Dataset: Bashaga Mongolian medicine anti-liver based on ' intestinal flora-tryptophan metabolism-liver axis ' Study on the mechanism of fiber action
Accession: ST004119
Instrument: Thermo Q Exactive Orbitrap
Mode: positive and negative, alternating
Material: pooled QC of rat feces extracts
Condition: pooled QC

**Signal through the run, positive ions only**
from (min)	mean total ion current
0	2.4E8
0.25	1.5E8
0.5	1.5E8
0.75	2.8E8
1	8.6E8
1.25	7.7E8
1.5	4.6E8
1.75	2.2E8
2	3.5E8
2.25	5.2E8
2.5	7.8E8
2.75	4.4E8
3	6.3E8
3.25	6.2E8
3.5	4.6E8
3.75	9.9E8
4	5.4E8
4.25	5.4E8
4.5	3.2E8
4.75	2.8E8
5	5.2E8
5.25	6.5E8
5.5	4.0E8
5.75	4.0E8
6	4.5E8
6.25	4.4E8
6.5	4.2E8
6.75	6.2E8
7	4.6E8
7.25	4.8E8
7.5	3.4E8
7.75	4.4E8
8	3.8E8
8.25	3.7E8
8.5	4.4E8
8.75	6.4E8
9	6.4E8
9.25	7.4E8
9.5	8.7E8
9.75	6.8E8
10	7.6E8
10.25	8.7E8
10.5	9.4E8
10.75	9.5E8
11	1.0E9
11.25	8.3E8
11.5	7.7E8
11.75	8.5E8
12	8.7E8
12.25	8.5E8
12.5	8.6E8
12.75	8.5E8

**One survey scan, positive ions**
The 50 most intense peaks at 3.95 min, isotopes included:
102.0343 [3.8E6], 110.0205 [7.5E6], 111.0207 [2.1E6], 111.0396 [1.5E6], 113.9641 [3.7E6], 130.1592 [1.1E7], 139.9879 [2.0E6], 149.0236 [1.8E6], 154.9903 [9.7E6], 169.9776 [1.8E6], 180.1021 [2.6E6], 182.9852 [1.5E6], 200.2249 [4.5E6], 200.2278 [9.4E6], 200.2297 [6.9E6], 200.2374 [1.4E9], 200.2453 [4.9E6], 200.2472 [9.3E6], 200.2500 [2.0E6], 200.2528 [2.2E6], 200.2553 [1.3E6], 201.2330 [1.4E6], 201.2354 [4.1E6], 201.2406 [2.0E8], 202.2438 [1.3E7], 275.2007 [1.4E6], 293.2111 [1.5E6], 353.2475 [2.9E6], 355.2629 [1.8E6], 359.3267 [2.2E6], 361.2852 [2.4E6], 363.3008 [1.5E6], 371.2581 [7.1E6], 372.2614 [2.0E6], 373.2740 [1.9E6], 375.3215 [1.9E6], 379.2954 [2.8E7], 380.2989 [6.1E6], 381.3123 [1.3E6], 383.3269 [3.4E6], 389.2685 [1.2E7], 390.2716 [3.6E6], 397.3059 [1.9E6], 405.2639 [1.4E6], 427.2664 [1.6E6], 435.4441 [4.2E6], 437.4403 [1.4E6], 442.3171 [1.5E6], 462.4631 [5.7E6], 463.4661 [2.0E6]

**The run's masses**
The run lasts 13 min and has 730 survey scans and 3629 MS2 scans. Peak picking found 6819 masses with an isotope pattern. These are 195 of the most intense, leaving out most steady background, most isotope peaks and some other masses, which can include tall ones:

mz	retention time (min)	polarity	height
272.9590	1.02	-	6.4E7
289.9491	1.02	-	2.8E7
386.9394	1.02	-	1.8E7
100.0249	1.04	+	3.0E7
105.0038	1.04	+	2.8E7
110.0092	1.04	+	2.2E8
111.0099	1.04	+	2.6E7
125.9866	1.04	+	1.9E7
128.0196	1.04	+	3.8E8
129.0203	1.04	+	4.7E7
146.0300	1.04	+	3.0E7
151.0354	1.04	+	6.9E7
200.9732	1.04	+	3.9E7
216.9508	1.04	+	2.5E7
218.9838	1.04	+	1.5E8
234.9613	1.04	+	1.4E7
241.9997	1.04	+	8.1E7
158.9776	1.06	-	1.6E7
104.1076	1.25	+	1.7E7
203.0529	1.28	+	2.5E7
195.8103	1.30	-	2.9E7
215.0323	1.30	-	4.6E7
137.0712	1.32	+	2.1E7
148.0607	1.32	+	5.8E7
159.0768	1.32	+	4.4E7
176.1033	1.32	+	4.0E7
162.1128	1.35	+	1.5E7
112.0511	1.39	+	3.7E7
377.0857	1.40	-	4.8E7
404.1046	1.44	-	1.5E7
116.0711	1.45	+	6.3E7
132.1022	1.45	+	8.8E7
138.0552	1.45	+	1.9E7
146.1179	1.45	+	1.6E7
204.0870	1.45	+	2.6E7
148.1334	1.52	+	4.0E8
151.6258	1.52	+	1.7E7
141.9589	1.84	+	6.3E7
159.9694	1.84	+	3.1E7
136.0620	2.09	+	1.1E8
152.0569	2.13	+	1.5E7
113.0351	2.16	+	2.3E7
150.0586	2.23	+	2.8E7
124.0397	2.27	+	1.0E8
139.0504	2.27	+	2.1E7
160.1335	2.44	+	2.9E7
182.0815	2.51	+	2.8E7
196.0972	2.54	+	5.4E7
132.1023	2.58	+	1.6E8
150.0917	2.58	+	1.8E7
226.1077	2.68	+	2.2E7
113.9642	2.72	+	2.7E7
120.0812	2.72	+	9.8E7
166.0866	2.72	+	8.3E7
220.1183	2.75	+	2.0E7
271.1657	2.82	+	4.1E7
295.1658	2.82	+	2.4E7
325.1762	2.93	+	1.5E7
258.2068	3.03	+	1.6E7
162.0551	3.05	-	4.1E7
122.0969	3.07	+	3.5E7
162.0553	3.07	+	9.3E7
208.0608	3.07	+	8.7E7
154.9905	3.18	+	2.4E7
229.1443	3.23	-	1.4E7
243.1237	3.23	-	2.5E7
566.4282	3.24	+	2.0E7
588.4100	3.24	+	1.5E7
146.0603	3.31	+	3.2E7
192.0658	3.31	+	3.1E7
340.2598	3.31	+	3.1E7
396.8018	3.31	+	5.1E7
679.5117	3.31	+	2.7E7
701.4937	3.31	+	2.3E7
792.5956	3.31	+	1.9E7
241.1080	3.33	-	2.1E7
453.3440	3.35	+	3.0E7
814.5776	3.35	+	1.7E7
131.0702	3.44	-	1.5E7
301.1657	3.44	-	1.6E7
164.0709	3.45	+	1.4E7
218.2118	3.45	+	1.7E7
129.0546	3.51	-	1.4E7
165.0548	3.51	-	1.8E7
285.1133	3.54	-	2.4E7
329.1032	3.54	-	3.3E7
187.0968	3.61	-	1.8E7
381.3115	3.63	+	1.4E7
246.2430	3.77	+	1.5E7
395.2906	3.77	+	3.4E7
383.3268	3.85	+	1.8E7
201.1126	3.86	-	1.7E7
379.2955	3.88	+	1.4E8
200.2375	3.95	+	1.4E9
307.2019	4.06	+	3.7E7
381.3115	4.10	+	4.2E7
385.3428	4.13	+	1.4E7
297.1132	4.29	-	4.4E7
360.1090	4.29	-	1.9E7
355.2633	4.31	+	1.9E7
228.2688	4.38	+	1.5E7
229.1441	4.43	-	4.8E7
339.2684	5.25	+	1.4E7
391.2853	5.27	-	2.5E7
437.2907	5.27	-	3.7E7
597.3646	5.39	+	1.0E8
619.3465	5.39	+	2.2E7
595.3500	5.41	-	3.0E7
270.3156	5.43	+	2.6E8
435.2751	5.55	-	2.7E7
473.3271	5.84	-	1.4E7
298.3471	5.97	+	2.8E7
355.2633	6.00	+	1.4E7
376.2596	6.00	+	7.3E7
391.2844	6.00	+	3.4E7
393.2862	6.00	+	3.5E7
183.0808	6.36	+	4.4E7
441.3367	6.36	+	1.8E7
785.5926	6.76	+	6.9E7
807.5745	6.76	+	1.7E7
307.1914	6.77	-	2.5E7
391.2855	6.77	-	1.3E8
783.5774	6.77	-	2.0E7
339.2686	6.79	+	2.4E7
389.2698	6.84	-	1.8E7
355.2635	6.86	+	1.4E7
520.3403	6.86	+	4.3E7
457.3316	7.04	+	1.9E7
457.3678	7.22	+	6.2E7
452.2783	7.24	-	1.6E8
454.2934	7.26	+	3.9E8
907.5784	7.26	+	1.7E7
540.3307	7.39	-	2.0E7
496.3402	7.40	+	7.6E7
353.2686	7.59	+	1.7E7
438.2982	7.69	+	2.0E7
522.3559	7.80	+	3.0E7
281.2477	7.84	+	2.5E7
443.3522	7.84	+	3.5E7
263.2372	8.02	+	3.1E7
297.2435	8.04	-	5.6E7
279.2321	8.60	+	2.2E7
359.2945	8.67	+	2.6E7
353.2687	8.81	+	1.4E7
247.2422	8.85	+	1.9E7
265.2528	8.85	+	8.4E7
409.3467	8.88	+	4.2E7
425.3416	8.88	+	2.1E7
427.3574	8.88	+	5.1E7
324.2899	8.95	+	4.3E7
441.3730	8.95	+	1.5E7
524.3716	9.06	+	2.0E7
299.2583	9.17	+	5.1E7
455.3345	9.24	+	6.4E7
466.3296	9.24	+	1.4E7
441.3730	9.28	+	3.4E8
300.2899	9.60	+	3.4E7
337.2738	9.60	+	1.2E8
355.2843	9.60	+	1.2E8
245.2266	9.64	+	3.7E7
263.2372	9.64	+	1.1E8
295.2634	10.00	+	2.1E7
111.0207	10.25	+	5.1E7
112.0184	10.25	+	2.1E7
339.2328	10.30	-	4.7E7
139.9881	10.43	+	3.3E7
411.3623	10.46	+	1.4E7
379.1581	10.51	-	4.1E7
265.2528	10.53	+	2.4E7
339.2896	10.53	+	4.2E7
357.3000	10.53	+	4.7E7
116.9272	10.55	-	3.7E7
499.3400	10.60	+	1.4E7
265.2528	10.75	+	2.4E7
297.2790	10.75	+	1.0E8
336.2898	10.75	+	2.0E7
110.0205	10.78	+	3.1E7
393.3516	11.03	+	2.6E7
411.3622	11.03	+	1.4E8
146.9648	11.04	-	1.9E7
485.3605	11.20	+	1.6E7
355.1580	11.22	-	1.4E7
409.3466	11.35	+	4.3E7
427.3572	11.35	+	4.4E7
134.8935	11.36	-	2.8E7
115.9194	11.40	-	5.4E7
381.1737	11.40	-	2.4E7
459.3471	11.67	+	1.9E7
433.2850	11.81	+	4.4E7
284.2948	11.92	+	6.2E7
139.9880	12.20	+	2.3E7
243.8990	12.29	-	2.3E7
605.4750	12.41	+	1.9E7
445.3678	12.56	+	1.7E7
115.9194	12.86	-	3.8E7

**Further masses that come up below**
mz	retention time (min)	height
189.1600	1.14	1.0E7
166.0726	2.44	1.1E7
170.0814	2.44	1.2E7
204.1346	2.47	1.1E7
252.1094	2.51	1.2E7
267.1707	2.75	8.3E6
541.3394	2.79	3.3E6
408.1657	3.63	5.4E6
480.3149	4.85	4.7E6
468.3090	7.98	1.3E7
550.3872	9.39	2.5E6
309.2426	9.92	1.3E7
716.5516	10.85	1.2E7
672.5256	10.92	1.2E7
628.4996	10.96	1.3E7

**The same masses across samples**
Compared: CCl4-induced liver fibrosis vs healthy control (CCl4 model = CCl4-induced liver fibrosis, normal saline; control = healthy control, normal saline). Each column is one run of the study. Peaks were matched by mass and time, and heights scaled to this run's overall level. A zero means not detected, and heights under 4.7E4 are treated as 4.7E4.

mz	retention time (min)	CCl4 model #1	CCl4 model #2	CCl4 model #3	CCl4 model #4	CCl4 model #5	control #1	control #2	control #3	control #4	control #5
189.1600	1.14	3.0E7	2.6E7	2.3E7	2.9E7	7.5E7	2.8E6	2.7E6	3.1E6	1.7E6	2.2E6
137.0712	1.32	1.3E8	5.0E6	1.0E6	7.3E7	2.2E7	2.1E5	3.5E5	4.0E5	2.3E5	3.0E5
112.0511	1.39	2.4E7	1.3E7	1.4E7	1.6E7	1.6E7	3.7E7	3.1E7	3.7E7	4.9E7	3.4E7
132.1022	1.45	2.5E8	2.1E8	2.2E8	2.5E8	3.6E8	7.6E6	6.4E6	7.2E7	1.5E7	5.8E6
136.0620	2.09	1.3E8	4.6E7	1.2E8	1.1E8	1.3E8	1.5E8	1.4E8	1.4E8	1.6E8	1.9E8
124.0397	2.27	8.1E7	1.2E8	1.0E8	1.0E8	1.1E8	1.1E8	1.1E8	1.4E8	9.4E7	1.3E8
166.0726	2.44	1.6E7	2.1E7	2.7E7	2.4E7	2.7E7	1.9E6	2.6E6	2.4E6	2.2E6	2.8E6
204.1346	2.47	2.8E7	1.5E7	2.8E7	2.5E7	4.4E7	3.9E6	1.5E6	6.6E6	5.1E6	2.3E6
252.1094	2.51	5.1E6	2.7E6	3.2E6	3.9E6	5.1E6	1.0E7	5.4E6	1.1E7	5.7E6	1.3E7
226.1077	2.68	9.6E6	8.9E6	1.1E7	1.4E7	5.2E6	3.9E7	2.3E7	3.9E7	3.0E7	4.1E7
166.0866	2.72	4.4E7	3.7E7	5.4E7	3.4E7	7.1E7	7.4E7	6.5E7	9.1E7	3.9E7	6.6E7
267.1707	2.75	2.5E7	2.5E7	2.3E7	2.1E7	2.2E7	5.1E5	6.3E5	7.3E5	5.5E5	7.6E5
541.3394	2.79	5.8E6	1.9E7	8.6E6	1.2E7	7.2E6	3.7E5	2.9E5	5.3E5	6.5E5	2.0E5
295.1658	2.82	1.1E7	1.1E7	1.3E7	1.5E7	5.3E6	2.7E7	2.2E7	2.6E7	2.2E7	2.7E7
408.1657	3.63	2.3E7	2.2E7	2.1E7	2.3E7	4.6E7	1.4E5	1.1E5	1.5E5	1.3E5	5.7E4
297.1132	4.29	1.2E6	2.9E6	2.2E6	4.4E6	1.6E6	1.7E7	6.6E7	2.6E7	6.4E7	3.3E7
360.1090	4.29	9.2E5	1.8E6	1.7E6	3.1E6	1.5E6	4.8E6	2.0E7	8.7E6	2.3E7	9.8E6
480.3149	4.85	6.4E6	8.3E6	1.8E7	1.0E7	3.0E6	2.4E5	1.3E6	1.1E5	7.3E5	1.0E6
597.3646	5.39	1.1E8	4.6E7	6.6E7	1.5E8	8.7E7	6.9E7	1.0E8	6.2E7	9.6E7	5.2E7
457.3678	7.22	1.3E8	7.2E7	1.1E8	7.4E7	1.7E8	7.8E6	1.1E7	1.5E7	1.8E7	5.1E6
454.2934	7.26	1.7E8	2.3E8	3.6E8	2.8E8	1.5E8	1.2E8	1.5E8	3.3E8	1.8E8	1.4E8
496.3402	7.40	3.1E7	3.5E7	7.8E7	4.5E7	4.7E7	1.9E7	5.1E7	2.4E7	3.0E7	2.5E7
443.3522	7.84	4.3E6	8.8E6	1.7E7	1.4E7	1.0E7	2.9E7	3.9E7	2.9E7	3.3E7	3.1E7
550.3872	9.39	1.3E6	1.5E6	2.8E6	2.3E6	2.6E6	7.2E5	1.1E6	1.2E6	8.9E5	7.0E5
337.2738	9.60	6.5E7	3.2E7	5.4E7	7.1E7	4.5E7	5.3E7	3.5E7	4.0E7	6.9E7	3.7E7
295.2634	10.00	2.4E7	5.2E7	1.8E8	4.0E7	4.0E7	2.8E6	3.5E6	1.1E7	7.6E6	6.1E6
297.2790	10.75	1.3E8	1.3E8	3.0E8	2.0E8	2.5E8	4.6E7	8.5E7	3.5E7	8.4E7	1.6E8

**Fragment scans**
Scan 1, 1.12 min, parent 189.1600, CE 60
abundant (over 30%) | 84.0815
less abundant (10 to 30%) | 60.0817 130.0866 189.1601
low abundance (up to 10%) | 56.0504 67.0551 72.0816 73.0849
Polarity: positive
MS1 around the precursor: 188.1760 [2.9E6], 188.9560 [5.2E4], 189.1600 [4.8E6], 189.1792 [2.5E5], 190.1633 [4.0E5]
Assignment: [M+H]+ of Nepsilon,nepsilon,nepsilon-trimethyllysine (C9H20N2O2); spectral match. C[N+](C)(C)CCCCC(N)C(=O)[O-]. Belongs to Carboxylic acids and derivatives.
Peak formulas, by exact mass: 56.0504 C3H6N+ loss of C6H15NO2; 60.0817 C3H10N+ protonated trimethylamine; 67.0551 C5H7+; 84.0815 C5H10N+ loss of C4H11NO2; 130.0866 C6H12NO2+ loss of C3H9N; 189.1601 C9H21N2O2+ (precursor)

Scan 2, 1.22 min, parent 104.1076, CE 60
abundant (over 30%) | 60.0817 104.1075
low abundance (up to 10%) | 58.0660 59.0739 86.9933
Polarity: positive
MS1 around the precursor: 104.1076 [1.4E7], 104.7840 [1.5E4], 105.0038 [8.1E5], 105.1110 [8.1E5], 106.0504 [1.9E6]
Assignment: C5H14NO, seen as [M]+; assigned to Choline, C[N+](C)(C)CCO. (p = 0.93). Class: Organonitrogen compounds.
Peak formulas, by exact mass: 58.0660 C3H8N+ dimethyliminium; 60.0817 C3H10N+ protonated trimethylamine; 104.1075 C5H14NO+ (precursor)
Possible structures for C5H14NO [M]+ (probability): Choline, C[N+](C)(C)CCO: 93%; not listed: 7%

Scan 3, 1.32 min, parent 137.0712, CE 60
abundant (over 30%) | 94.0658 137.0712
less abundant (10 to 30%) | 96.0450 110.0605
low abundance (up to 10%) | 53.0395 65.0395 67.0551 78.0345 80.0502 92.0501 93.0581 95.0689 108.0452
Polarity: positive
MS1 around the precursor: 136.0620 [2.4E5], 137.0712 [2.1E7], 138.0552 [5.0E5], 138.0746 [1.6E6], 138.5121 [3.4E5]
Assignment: Level 2: 1-Methylnicotinamide | C7H9N2O | [M]+ | C[n+]1cccc(C(N)=O)c1 Regioisomers cannot be ruled out by MS2. Belongs to Organoheterocyclic compounds / Pyridines and derivatives.
Peak formulas, by exact mass: 53.0395 C4H5+ loss of C3H4N2O; 65.0395 C5H5+ loss of C2H4N2O; 67.0551 C5H7+ loss of C2H2N2O; 78.0345 C5H4N+ loss of C2H5NO; 80.0502 C5H6N+ loss of C2H3NO; 92.0501 C6H6N+ loss of CH3NO; 94.0658 C6H8N+ loss of HNCO; 96.0450 C5H6NO+ loss of C2H3N; 108.0452 C6H6NO+ loss of CH3N; 110.0605 C6H8NO+ loss of HCN; 137.0712 C7H9N2O+ (precursor)

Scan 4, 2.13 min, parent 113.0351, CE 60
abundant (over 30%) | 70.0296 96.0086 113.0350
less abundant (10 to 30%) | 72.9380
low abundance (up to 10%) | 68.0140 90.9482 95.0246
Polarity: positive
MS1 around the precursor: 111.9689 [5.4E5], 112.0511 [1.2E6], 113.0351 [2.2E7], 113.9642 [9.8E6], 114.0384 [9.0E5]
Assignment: Putatively Uracil (C4H4N2O2, [M+H]+): c1c[nH]c(=O)[nH]c1=O. Belongs to Organoheterocyclic compounds > Diazines.
Peak formulas, by exact mass: 68.0140 C3H2NO+ loss of CH3NO; 70.0296 C3H4NO+ loss of HNCO; 95.0246 C4H3N2O+ loss of H2O; 96.0086 C4H2NO2+ loss of NH3; 113.0350 C4H5N2O2+ (precursor)

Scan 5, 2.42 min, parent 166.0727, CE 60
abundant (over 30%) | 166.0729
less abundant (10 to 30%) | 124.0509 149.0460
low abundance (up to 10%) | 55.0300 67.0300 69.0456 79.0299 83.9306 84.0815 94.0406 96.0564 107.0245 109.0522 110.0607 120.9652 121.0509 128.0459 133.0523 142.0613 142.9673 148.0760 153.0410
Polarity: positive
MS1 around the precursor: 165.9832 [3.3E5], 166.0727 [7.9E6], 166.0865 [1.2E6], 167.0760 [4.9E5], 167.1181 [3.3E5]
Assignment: Tentatively 7-MeG, Cn1cnc2nc(N)nc(O)c21 (C6H7N5O, [M+H]+). (p = 0.67). Class: Imidazopyrimidines.
Peak formulas, by exact mass: 55.0300 C2H3N2+ loss of C4H5N3O; 67.0300 C3H3N2+ loss of C3H5N3O; 69.0456 C3H5N2+ loss of C3H3N3O; 79.0299 C4H3N2+ loss of C2H5N3O; 94.0406 C4H4N3+ loss of C2H4N2O; 96.0564 C4H6N3+ loss of C2H2N2O; 107.0245 C5H3N2O+ loss of CH5N3; 109.0522 C4H5N4+ loss of C2H3NO; 121.0509 C5H5N4+ loss of CH3NO; 124.0509 C5H6N3O+ loss of CH2N2; 149.0460 C6H5N4O+ loss of NH3; 166.0729 C6H8N5O+ (precursor)
Possible structures for C6H7N5O [M+H]+ (probability): 7-MeG, Cn1cnc2nc(N)nc(O)c21: 67%; 9-Methylguanine, Cn1cnc2c(O)nc(N)nc21: 6%; not listed: 27%

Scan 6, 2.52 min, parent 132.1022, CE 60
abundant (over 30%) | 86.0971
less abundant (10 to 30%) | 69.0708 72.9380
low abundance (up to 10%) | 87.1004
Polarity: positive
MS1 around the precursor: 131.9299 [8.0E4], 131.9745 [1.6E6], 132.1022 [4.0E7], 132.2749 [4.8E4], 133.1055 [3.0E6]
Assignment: [M+H]+ of C6H13NO2; a weak lead is Isoleucine, CCC(C)C(N)C(=O)O or something close to it. (p = 0.61). Class: Carboxylic acids and derivatives.
Peak formulas, by exact mass: 69.0708 C5H9+ loss of CH5NO2; 86.0971 C5H12N+ loss of CH2O2

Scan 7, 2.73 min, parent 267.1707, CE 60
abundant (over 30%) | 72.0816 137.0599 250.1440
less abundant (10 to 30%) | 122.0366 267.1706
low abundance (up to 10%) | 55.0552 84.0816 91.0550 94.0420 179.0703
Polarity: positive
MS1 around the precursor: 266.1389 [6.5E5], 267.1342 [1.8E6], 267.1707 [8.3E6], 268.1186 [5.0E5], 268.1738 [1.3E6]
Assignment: [M+H]+ of C14H22N2O3, probably COc1cc(CCC(=O)NCCCCN)ccc1O. (p = 0.75). Class: Phenols.
Peak formulas, by exact mass: 55.0552 C4H7+; 72.0816 C4H10N+ from *CCCCN; 84.0816 C5H10N+ loss of C9H13NO3; 122.0366 C7H6O2+•; 137.0599 C8H9O2+ from *Cc1ccc(O)c(OC)c1; 179.0703 C10H11O3+ from *C(=O)CCc1ccc(O)c(OC)c1; 267.1706 C14H23N2O3+ (precursor)
Possible structures for C14H22N2O3 [M+H]+ (probability): COc1cc(CCC(=O)NCCCCN)ccc1O: 75%; not listed: 25%

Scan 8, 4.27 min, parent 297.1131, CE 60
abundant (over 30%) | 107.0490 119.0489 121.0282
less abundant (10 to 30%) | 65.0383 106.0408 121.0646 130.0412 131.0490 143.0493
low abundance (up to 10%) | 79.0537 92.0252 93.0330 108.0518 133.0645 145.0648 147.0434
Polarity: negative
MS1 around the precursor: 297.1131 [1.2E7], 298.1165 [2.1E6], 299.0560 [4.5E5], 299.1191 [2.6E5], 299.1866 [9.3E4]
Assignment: Tentatively Enterolactone, O=C1OCC(Cc2cccc(O)c2)C1Cc1cccc(O)c1 (C18H18O4, [M-H]-).

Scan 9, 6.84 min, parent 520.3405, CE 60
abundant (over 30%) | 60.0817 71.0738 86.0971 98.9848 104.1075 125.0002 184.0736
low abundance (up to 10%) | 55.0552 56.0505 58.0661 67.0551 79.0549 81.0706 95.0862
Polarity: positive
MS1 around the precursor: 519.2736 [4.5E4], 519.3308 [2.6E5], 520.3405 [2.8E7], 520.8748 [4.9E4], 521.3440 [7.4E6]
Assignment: lysophosphatidylcholine; LPC 18:2; C26H50NO7P; [M+H]+. The chain is known only by its carbons and double bonds.
Peak formulas, by exact mass: 55.0552 C4H7+; 56.0505 C3H6N+; 58.0661 C3H8N+; 60.0817 C3H10N+; 67.0551 C5H7+; 81.0706 C6H9+; 86.0971 C5H12N+; 98.9848 H4O4P+; 104.1075 C5H14NO+; 125.0002 C2H6O4P+; 184.0736 C5H15NO4P+

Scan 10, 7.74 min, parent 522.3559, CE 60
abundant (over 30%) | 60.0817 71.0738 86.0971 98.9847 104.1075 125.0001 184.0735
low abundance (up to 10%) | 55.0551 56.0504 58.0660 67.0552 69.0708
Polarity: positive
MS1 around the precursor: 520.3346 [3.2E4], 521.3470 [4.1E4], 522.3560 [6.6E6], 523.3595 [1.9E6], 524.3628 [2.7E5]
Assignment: Level 3: LPC 18:1 | C26H52NO7P | [M+H]+. The chain is known only by its carbons and double bonds.
Peak formulas, by exact mass: 55.0551 C4H7+; 56.0504 C3H6N+; 58.0660 C3H8N+; 60.0817 C3H10N+; 69.0708 C5H9+; 86.0971 C5H12N+; 98.9847 H4O4P+; 104.1075 C5H14NO+; 125.0001 C2H6O4P+; 184.0735 C5H15NO4P+

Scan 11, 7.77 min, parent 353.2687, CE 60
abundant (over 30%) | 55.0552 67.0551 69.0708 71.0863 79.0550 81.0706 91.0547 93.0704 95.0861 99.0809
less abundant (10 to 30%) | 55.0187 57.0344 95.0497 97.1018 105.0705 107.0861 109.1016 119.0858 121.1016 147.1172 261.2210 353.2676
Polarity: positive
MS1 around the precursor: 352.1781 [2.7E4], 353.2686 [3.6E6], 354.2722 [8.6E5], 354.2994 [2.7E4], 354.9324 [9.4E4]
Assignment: Likely the lipid MG 18:3 (C21H36O4, [M+H]+). (p = 0.75).
Peak formulas, by exact mass: 55.0187 C3H3O+; 55.0552 C4H7+; 57.0344 C3H5O+; 67.0551 C5H7+; 69.0708 C5H9+; 71.0863 C5H11+; 79.0550 C6H7+; 81.0706 C6H9+; 91.0547 C7H7+; 93.0704 C7H9+; 95.0497 C6H7O+; 95.0861 C7H11+; 97.1018 C7H13+; 99.0809 C6H11O+; 105.0705 C8H9+; 107.0861 C8H11+; 109.1016 C8H13+; 119.0858 C9H11+; 121.1016 C9H13+; 147.1172 C11H15+; 353.2676 C21H37O4+ (precursor)

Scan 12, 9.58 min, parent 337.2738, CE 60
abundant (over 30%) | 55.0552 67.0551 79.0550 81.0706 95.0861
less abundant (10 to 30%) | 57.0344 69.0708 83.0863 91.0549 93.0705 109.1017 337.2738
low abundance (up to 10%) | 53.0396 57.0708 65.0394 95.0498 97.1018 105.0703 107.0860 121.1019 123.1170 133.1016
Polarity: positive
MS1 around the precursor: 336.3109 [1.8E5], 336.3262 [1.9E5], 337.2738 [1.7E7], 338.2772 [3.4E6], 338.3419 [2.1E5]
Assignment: Likely the lipid MG 18:2 (C21H38O4, [M+H-H2O]+). (p = 0.70).
Peak formulas, by exact mass: 53.0396 C4H5+; 55.0552 C4H7+; 57.0344 C3H5O+; 57.0708 C4H9+; 65.0394 C5H5+; 67.0551 C5H7+; 69.0708 C5H9+; 79.0550 C6H7+; 81.0706 C6H9+; 83.0863 C6H11+; 91.0549 C7H7+; 93.0705 C7H9+; 95.0498 C6H7O+; 95.0861 C7H11+; 97.1018 C7H13+; 105.0703 C8H9+; 107.0860 C8H11+; 109.1017 C8H13+; 121.1019 C9H13+; 123.1170 C9H15+; 133.1016 C10H13+; 337.2738 C21H37O3+ (precursor)

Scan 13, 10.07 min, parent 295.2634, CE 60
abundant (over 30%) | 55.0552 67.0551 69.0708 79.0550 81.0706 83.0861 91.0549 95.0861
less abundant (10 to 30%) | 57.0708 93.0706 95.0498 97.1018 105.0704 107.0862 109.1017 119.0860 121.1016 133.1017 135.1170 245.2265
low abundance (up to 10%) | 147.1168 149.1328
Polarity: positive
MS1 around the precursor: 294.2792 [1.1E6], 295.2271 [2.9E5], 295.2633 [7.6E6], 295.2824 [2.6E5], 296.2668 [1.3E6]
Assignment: A weak lead: FA 18:1;O methyl ester, C19H36O3, [M+H-H2O]+. (p = 0.65).
Peak formulas, by exact mass: 55.0552 C4H7+; 57.0708 C4H9+; 67.0551 C5H7+; 69.0708 C5H9+; 79.0550 C6H7+; 81.0706 C6H9+; 83.0861 C6H11+; 91.0549 C7H7+; 93.0706 C7H9+; 95.0498 C6H7O+; 95.0861 C7H11+; 97.1018 C7H13+ loss of C12H22O2; 105.0704 C8H9+; 107.0862 C8H11+ loss of C11H24O2; 109.1017 C8H13+ loss of C11H22O2; 119.0860 C9H11+; 121.1016 C9H13+ loss of C10H22O2; 133.1017 C10H13+; 135.1170 C10H15+ loss of C9H20O2; 147.1168 C11H15+; 149.1328 C11H17+ loss of C8H18O2

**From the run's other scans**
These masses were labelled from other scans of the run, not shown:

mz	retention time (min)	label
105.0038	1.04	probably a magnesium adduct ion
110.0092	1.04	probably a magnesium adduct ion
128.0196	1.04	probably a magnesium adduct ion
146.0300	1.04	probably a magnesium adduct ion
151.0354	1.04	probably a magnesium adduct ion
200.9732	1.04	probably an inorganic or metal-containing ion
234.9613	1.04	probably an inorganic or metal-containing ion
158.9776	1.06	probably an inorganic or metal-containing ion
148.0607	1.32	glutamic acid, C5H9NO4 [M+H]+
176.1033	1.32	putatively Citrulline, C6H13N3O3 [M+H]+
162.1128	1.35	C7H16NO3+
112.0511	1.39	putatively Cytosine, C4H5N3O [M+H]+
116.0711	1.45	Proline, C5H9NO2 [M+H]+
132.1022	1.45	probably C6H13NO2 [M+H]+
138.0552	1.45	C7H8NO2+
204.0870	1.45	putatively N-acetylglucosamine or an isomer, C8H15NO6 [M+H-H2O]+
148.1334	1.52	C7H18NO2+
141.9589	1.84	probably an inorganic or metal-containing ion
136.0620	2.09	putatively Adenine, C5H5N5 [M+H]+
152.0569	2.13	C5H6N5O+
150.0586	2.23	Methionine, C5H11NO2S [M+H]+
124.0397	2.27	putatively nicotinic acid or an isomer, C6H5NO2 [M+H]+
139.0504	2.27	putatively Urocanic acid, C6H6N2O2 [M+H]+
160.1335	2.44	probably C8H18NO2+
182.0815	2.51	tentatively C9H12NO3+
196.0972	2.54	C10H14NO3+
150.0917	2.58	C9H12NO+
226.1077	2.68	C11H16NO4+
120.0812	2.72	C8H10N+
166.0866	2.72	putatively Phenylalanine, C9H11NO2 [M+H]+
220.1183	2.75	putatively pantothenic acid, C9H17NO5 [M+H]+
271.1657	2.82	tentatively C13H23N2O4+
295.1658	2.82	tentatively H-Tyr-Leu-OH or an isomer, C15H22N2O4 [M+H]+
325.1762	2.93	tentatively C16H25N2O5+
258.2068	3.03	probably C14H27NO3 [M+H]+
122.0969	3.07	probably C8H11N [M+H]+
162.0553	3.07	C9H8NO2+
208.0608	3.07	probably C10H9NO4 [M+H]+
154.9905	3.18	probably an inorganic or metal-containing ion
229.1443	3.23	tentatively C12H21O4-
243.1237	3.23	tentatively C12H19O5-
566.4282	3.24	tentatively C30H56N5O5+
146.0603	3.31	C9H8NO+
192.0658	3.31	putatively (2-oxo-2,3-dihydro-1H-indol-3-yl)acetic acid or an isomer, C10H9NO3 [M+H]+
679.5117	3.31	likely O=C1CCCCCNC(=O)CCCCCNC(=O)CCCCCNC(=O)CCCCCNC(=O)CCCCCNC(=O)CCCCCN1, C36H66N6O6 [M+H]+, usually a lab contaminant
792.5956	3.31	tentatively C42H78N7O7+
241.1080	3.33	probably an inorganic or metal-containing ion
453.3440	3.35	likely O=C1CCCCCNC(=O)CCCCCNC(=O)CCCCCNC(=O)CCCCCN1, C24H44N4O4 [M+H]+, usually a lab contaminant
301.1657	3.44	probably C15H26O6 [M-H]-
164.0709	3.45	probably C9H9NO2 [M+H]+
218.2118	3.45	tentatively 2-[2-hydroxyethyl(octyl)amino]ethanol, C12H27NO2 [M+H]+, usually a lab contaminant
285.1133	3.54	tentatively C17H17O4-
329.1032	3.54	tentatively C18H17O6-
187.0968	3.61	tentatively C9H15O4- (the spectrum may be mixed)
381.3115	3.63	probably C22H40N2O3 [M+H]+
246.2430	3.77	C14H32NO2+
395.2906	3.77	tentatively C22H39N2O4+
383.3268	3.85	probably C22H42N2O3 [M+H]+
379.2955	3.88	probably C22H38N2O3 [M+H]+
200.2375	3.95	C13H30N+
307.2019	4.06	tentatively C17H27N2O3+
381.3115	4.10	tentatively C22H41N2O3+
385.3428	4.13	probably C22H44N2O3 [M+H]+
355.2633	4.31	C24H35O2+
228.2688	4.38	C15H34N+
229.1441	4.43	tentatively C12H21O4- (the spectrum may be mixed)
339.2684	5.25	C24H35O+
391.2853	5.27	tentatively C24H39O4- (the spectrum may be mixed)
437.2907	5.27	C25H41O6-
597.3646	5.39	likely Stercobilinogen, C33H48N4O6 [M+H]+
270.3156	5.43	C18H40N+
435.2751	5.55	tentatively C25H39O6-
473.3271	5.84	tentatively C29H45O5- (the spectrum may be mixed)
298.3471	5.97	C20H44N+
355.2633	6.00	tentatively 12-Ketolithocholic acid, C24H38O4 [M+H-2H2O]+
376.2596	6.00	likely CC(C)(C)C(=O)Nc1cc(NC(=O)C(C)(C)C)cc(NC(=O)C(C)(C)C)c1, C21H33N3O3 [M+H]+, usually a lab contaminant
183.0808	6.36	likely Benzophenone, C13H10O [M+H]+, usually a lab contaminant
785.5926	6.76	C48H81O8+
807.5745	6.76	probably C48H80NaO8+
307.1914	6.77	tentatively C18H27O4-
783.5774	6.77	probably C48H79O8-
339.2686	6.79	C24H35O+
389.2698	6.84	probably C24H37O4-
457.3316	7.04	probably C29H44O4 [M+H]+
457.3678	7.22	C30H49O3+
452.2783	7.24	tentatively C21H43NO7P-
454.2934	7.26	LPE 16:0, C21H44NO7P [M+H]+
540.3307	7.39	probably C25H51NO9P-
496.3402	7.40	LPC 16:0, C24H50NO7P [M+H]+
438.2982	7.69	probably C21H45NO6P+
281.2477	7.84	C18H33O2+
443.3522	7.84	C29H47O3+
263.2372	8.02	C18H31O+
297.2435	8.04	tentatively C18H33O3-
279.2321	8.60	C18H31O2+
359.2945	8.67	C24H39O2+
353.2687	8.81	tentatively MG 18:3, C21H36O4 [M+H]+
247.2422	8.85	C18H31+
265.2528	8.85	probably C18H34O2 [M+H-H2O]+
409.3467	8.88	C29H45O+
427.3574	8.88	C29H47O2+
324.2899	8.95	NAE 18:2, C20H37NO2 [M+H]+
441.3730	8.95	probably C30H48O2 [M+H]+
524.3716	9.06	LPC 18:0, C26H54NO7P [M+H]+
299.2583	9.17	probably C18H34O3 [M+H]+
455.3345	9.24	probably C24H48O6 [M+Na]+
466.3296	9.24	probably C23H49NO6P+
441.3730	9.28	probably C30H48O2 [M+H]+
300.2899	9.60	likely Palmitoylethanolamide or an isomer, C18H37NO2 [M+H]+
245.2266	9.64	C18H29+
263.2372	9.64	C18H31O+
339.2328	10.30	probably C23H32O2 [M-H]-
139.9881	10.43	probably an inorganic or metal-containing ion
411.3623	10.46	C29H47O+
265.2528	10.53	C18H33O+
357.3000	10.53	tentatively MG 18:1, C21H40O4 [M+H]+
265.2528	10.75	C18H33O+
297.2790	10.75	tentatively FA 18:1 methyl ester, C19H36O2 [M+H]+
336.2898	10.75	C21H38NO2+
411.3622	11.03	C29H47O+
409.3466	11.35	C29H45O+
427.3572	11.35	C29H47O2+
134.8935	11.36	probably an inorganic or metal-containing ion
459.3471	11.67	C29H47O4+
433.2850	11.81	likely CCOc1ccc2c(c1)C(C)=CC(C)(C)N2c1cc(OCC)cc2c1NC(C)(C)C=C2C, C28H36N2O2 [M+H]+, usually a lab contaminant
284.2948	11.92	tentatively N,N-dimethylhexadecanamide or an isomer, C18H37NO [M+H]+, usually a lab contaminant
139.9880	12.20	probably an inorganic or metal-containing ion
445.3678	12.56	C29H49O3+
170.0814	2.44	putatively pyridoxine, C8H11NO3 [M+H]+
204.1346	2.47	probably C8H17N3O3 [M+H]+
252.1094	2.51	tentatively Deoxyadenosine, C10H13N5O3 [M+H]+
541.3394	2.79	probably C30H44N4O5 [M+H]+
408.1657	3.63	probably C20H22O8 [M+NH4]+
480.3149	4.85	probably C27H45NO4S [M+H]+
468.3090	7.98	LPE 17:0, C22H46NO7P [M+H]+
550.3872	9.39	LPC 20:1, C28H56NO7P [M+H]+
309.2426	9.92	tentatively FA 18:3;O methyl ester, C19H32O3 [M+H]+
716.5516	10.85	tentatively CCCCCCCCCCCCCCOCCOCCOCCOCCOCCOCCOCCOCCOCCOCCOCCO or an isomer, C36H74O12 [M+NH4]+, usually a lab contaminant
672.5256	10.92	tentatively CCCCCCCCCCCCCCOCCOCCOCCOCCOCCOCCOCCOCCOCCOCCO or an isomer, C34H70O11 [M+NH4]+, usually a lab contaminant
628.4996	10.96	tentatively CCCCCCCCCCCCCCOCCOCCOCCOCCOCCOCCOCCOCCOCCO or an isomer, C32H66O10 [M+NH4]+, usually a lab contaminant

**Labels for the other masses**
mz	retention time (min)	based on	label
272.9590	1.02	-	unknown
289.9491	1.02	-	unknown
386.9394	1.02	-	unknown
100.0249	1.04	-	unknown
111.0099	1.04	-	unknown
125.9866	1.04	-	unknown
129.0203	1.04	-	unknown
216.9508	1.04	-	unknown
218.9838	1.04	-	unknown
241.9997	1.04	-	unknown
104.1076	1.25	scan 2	Choline, C5H14NO [M]+
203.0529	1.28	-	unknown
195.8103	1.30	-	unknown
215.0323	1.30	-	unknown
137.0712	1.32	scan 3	putatively 1-Methylnicotinamide, C7H9N2O [M]+
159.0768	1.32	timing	probably [M+H-NH3]+ of the molecule that gives 176.1033 (putatively Citrulline)
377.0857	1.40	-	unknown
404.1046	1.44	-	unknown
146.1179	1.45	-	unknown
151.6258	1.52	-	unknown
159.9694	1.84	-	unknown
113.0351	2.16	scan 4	putatively Uracil, C4H4N2O2 [M+H]+
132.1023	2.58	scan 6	tentatively Isoleucine or an isomer, C6H13NO2 [M+H]+
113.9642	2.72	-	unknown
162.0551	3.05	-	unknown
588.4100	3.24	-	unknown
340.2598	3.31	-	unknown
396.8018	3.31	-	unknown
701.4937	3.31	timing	probably [M+Na]+ of the molecule that gives 679.5117 (C36H66N6O6), usually a lab contaminant
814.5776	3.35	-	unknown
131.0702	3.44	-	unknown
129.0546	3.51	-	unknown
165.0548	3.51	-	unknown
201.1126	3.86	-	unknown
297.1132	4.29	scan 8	tentatively Enterolactone, C18H18O4 [M-H]-
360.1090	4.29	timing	probably [M+NO3]- of the molecule that gives 297.1132 (tentatively Enterolactone)
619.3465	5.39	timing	probably [M+Na]+ of the molecule that gives 597.3646 (likely Stercobilinogen)
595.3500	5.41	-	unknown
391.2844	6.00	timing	probably [M+H]+ of the molecule that gives 355.2633 (tentatively 12-Ketolithocholic acid)
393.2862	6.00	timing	probably [M+NH4]+ of the molecule that gives 376.2596 (C21H33N3O3), usually a lab contaminant
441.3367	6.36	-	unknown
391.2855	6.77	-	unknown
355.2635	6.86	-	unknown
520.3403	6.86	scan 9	LPC 18:2, C26H50NO7P [M+H]+
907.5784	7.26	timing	probably [2M+H]+ of the molecule that gives 454.2934 (LPE 16:0)
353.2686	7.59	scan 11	likely MG 18:3, C21H36O4 [M+H]+
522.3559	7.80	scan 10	LPC 18:1, C26H52NO7P [M+H]+
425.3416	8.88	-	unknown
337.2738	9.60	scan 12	likely MG 18:2, C21H38O4 [M+H-H2O]+
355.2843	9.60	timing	probably [M+H]+ of the molecule that gives 337.2738 (likely MG 18:2)
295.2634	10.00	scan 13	tentatively FA 18:1;O methyl ester, C19H36O3 [M+H-H2O]+
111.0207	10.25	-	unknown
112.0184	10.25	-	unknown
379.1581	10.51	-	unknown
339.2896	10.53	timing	probably [M+H-H2O]+ of the molecule that gives 357.3000 (tentatively MG 18:1)
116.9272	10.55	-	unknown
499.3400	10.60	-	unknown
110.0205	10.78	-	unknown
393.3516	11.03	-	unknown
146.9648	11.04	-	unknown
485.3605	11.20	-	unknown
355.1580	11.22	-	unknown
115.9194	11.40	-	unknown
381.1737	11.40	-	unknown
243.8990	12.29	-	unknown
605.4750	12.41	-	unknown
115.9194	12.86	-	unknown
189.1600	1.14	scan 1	putatively Nepsilon,nepsilon,nepsilon-trimethyllysine, C9H20N2O2 [M+H]+
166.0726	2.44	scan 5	tentatively 7-MeG, C6H7N5O [M+H]+
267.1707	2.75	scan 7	likely COc1cc(CCC(=O)NCCCCN)ccc1O, C14H22N2O3 [M+H]+

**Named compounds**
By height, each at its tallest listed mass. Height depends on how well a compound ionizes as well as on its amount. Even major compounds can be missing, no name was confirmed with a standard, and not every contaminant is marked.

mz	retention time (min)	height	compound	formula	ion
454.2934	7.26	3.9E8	LPE 16:0	C21H44NO7P	[M+H]+
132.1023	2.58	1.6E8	tentatively Isoleucine or an isomer	C6H13NO2	[M+H]+
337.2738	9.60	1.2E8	likely MG 18:2	C21H38O4	[M+H-H2O]+
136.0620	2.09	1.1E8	putatively Adenine	C5H5N5	[M+H]+
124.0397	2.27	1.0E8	putatively nicotinic acid or an isomer	C6H5NO2	[M+H]+
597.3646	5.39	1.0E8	likely Stercobilinogen	C33H48N4O6	[M+H]+
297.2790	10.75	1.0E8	tentatively FA 18:1 methyl ester	C19H36O2	[M+H]+
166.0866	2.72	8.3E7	putatively Phenylalanine	C9H11NO2	[M+H]+
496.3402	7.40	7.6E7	LPC 16:0	C24H50NO7P	[M+H]+
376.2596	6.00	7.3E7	likely CC(C)(C)C(=O)Nc1cc(NC(=O)C(C)(C)C)cc(NC(=O)C(C)(C)C)c1, usually a lab contaminant	C21H33N3O3	[M+H]+
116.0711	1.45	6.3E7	Proline	C5H9NO2	[M+H]+
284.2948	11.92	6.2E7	tentatively N,N-dimethylhexadecanamide or an isomer, usually a lab contaminant	C18H37NO	[M+H]+
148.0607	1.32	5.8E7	glutamic acid	C5H9NO4	[M+H]+
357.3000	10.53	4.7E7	tentatively MG 18:1	C21H40O4	[M+H]+
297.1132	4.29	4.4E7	tentatively Enterolactone	C18H18O4	[M-H]-
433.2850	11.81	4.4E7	likely CCOc1ccc2c(c1)C(C)=CC(C)(C)N2c1cc(OCC)cc2c1NC(C)(C)C=C2C, usually a lab contaminant	C28H36N2O2	[M+H]+
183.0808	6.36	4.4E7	likely Benzophenone, usually a lab contaminant	C13H10O	[M+H]+
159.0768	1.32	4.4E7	putatively Citrulline	C6H13N3O3	probably [M+H-NH3]+
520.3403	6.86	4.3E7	LPC 18:2	C26H50NO7P	[M+H]+
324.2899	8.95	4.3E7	NAE 18:2	C20H37NO2	[M+H]+
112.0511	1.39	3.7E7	putatively Cytosine	C4H5N3O	[M+H]+
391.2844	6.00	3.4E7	tentatively 12-Ketolithocholic acid	C24H38O4	probably [M+H]+
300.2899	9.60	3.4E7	likely Palmitoylethanolamide or an isomer	C18H37NO2	[M+H]+
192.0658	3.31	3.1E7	putatively (2-oxo-2,3-dihydro-1H-indol-3-yl)acetic acid or an isomer	C10H9NO3	[M+H]+
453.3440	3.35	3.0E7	likely O=C1CCCCCNC(=O)CCCCCNC(=O)CCCCCNC(=O)CCCCCN1, usually a lab contaminant	C24H44N4O4	[M+H]+
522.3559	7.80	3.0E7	LPC 18:1	C26H52NO7P	[M+H]+
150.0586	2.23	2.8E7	Methionine	C5H11NO2S	[M+H]+
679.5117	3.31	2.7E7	likely O=C1CCCCCNC(=O)CCCCCNC(=O)CCCCCNC(=O)CCCCCNC(=O)CCCCCNC(=O)CCCCCN1, usually a lab contaminant	C36H66N6O6	[M+H]+
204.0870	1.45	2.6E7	putatively N-acetylglucosamine or an isomer	C8H15NO6	[M+H-H2O]+
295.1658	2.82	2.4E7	tentatively H-Tyr-Leu-OH or an isomer	C15H22N2O4	[M+H]+
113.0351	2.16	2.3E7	putatively Uracil	C4H4N2O2	[M+H]+
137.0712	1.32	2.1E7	putatively 1-Methylnicotinamide	C7H9N2O	[M]+
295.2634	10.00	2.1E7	tentatively FA 18:1;O methyl ester	C19H36O3	[M+H-H2O]+
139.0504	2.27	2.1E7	putatively Urocanic acid	C6H6N2O2	[M+H]+
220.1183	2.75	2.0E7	putatively pantothenic acid	C9H17NO5	[M+H]+
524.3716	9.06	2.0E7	LPC 18:0	C26H54NO7P	[M+H]+
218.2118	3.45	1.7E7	tentatively 2-[2-hydroxyethyl(octyl)amino]ethanol, usually a lab contaminant	C12H27NO2	[M+H]+
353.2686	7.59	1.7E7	likely MG 18:3	C21H36O4	[M+H]+
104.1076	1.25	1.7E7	Choline	C5H14NO	[M]+
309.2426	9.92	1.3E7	tentatively FA 18:3;O methyl ester	C19H32O3	[M+H]+
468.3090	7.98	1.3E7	LPE 17:0	C22H46NO7P	[M+H]+
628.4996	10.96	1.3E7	tentatively CCCCCCCCCCCCCCOCCOCCOCCOCCOCCOCCOCCOCCOCCO or an isomer, usually a lab contaminant	C32H66O10	[M+NH4]+
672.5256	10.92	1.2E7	tentatively CCCCCCCCCCCCCCOCCOCCOCCOCCOCCOCCOCCOCCOCCOCCO or an isomer, usually a lab contaminant	C34H70O11	[M+NH4]+
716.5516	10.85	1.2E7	tentatively CCCCCCCCCCCCCCOCCOCCOCCOCCOCCOCCOCCOCCOCCOCCOCCO or an isomer, usually a lab contaminant	C36H74O12	[M+NH4]+
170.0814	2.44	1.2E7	putatively pyridoxine	C8H11NO3	[M+H]+

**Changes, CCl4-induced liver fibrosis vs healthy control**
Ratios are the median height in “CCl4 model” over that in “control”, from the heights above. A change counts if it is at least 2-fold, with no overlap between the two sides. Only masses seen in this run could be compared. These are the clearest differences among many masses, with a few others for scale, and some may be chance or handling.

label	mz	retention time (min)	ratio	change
probably C20H22O8 [M+NH4]+	408.1657	3.63	180	higher in CCl4 model
putatively 1-Methylnicotinamide, C7H9N2O [M]+	137.0712	1.32	73	higher in CCl4 model
likely COc1cc(CCC(=O)NCCCCN)ccc1O, C14H22N2O3 [M+H]+	267.1707	2.75	37	higher in CCl4 model
probably C6H13NO2 [M+H]+	132.1022	1.45	33	higher in CCl4 model
probably C30H44N4O5 [M+H]+	541.3394	2.79	23	higher in CCl4 model
probably C27H45NO4S [M+H]+	480.3149	4.85	11	higher in CCl4 model
putatively Nepsilon,nepsilon,nepsilon-trimethyllysine, C9H20N2O2 [M+H]+	189.1600	1.14	11	higher in CCl4 model
tentatively 7-MeG, C6H7N5O [M+H]+	166.0726	2.44	10	higher in CCl4 model
C30H49O3+	457.3678	7.22	10	higher in CCl4 model
probably C8H17N3O3 [M+H]+	204.1346	2.47	7.2	higher in CCl4 model
tentatively FA 18:1;O methyl ester, C19H36O3 [M+H-H2O]+	295.2634	10.00	6.6	higher in CCl4 model
LPC 20:1, C28H56NO7P [M+H]+	550.3872	9.39	2.6	higher in CCl4 model
tentatively FA 18:1 methyl ester, C19H36O2 [M+H]+	297.2790	10.75	2.4	no clear change
LPC 16:0, C24H50NO7P [M+H]+	496.3402	7.40	1.8	no clear change
LPE 16:0, C21H44NO7P [M+H]+	454.2934	7.26	1.53	no clear change
likely MG 18:2, C21H38O4 [M+H-H2O]+	337.2738	9.60	1.4	no clear change
likely Stercobilinogen, C33H48N4O6 [M+H]+	597.3646	5.39	1.3	no clear change
putatively nicotinic acid or an isomer, C6H5NO2 [M+H]+	124.0397	2.27	0.91	no clear change
putatively Adenine, C5H5N5 [M+H]+	136.0620	2.09	0.8	no clear change
putatively Phenylalanine, C9H11NO2 [M+H]+	166.0866	2.72	0.667	no clear change
putatively Cytosine, C4H5N3O [M+H]+	112.0511	1.39	0.43	lower in CCl4 model
tentatively H-Tyr-Leu-OH or an isomer, C15H22N2O4 [M+H]+	295.1658	2.82	0.42	lower in CCl4 model
tentatively Deoxyadenosine, C10H13N5O3 [M+H]+	252.1094	2.51	0.39	lower in CCl4 model
C29H47O3+	443.3522	7.84	0.32	lower in CCl4 model
C11H16NO4+	226.1077	2.68	0.246	lower in CCl4 model
probably [M+NO3]- of the molecule that gives 297.1132 (tentatively Enterolactone)	360.1090	4.29	0.17	lower in CCl4 model
tentatively Enterolactone, C18H18O4 [M-H]-	297.1132	4.29	0.067	lower in CCl4 model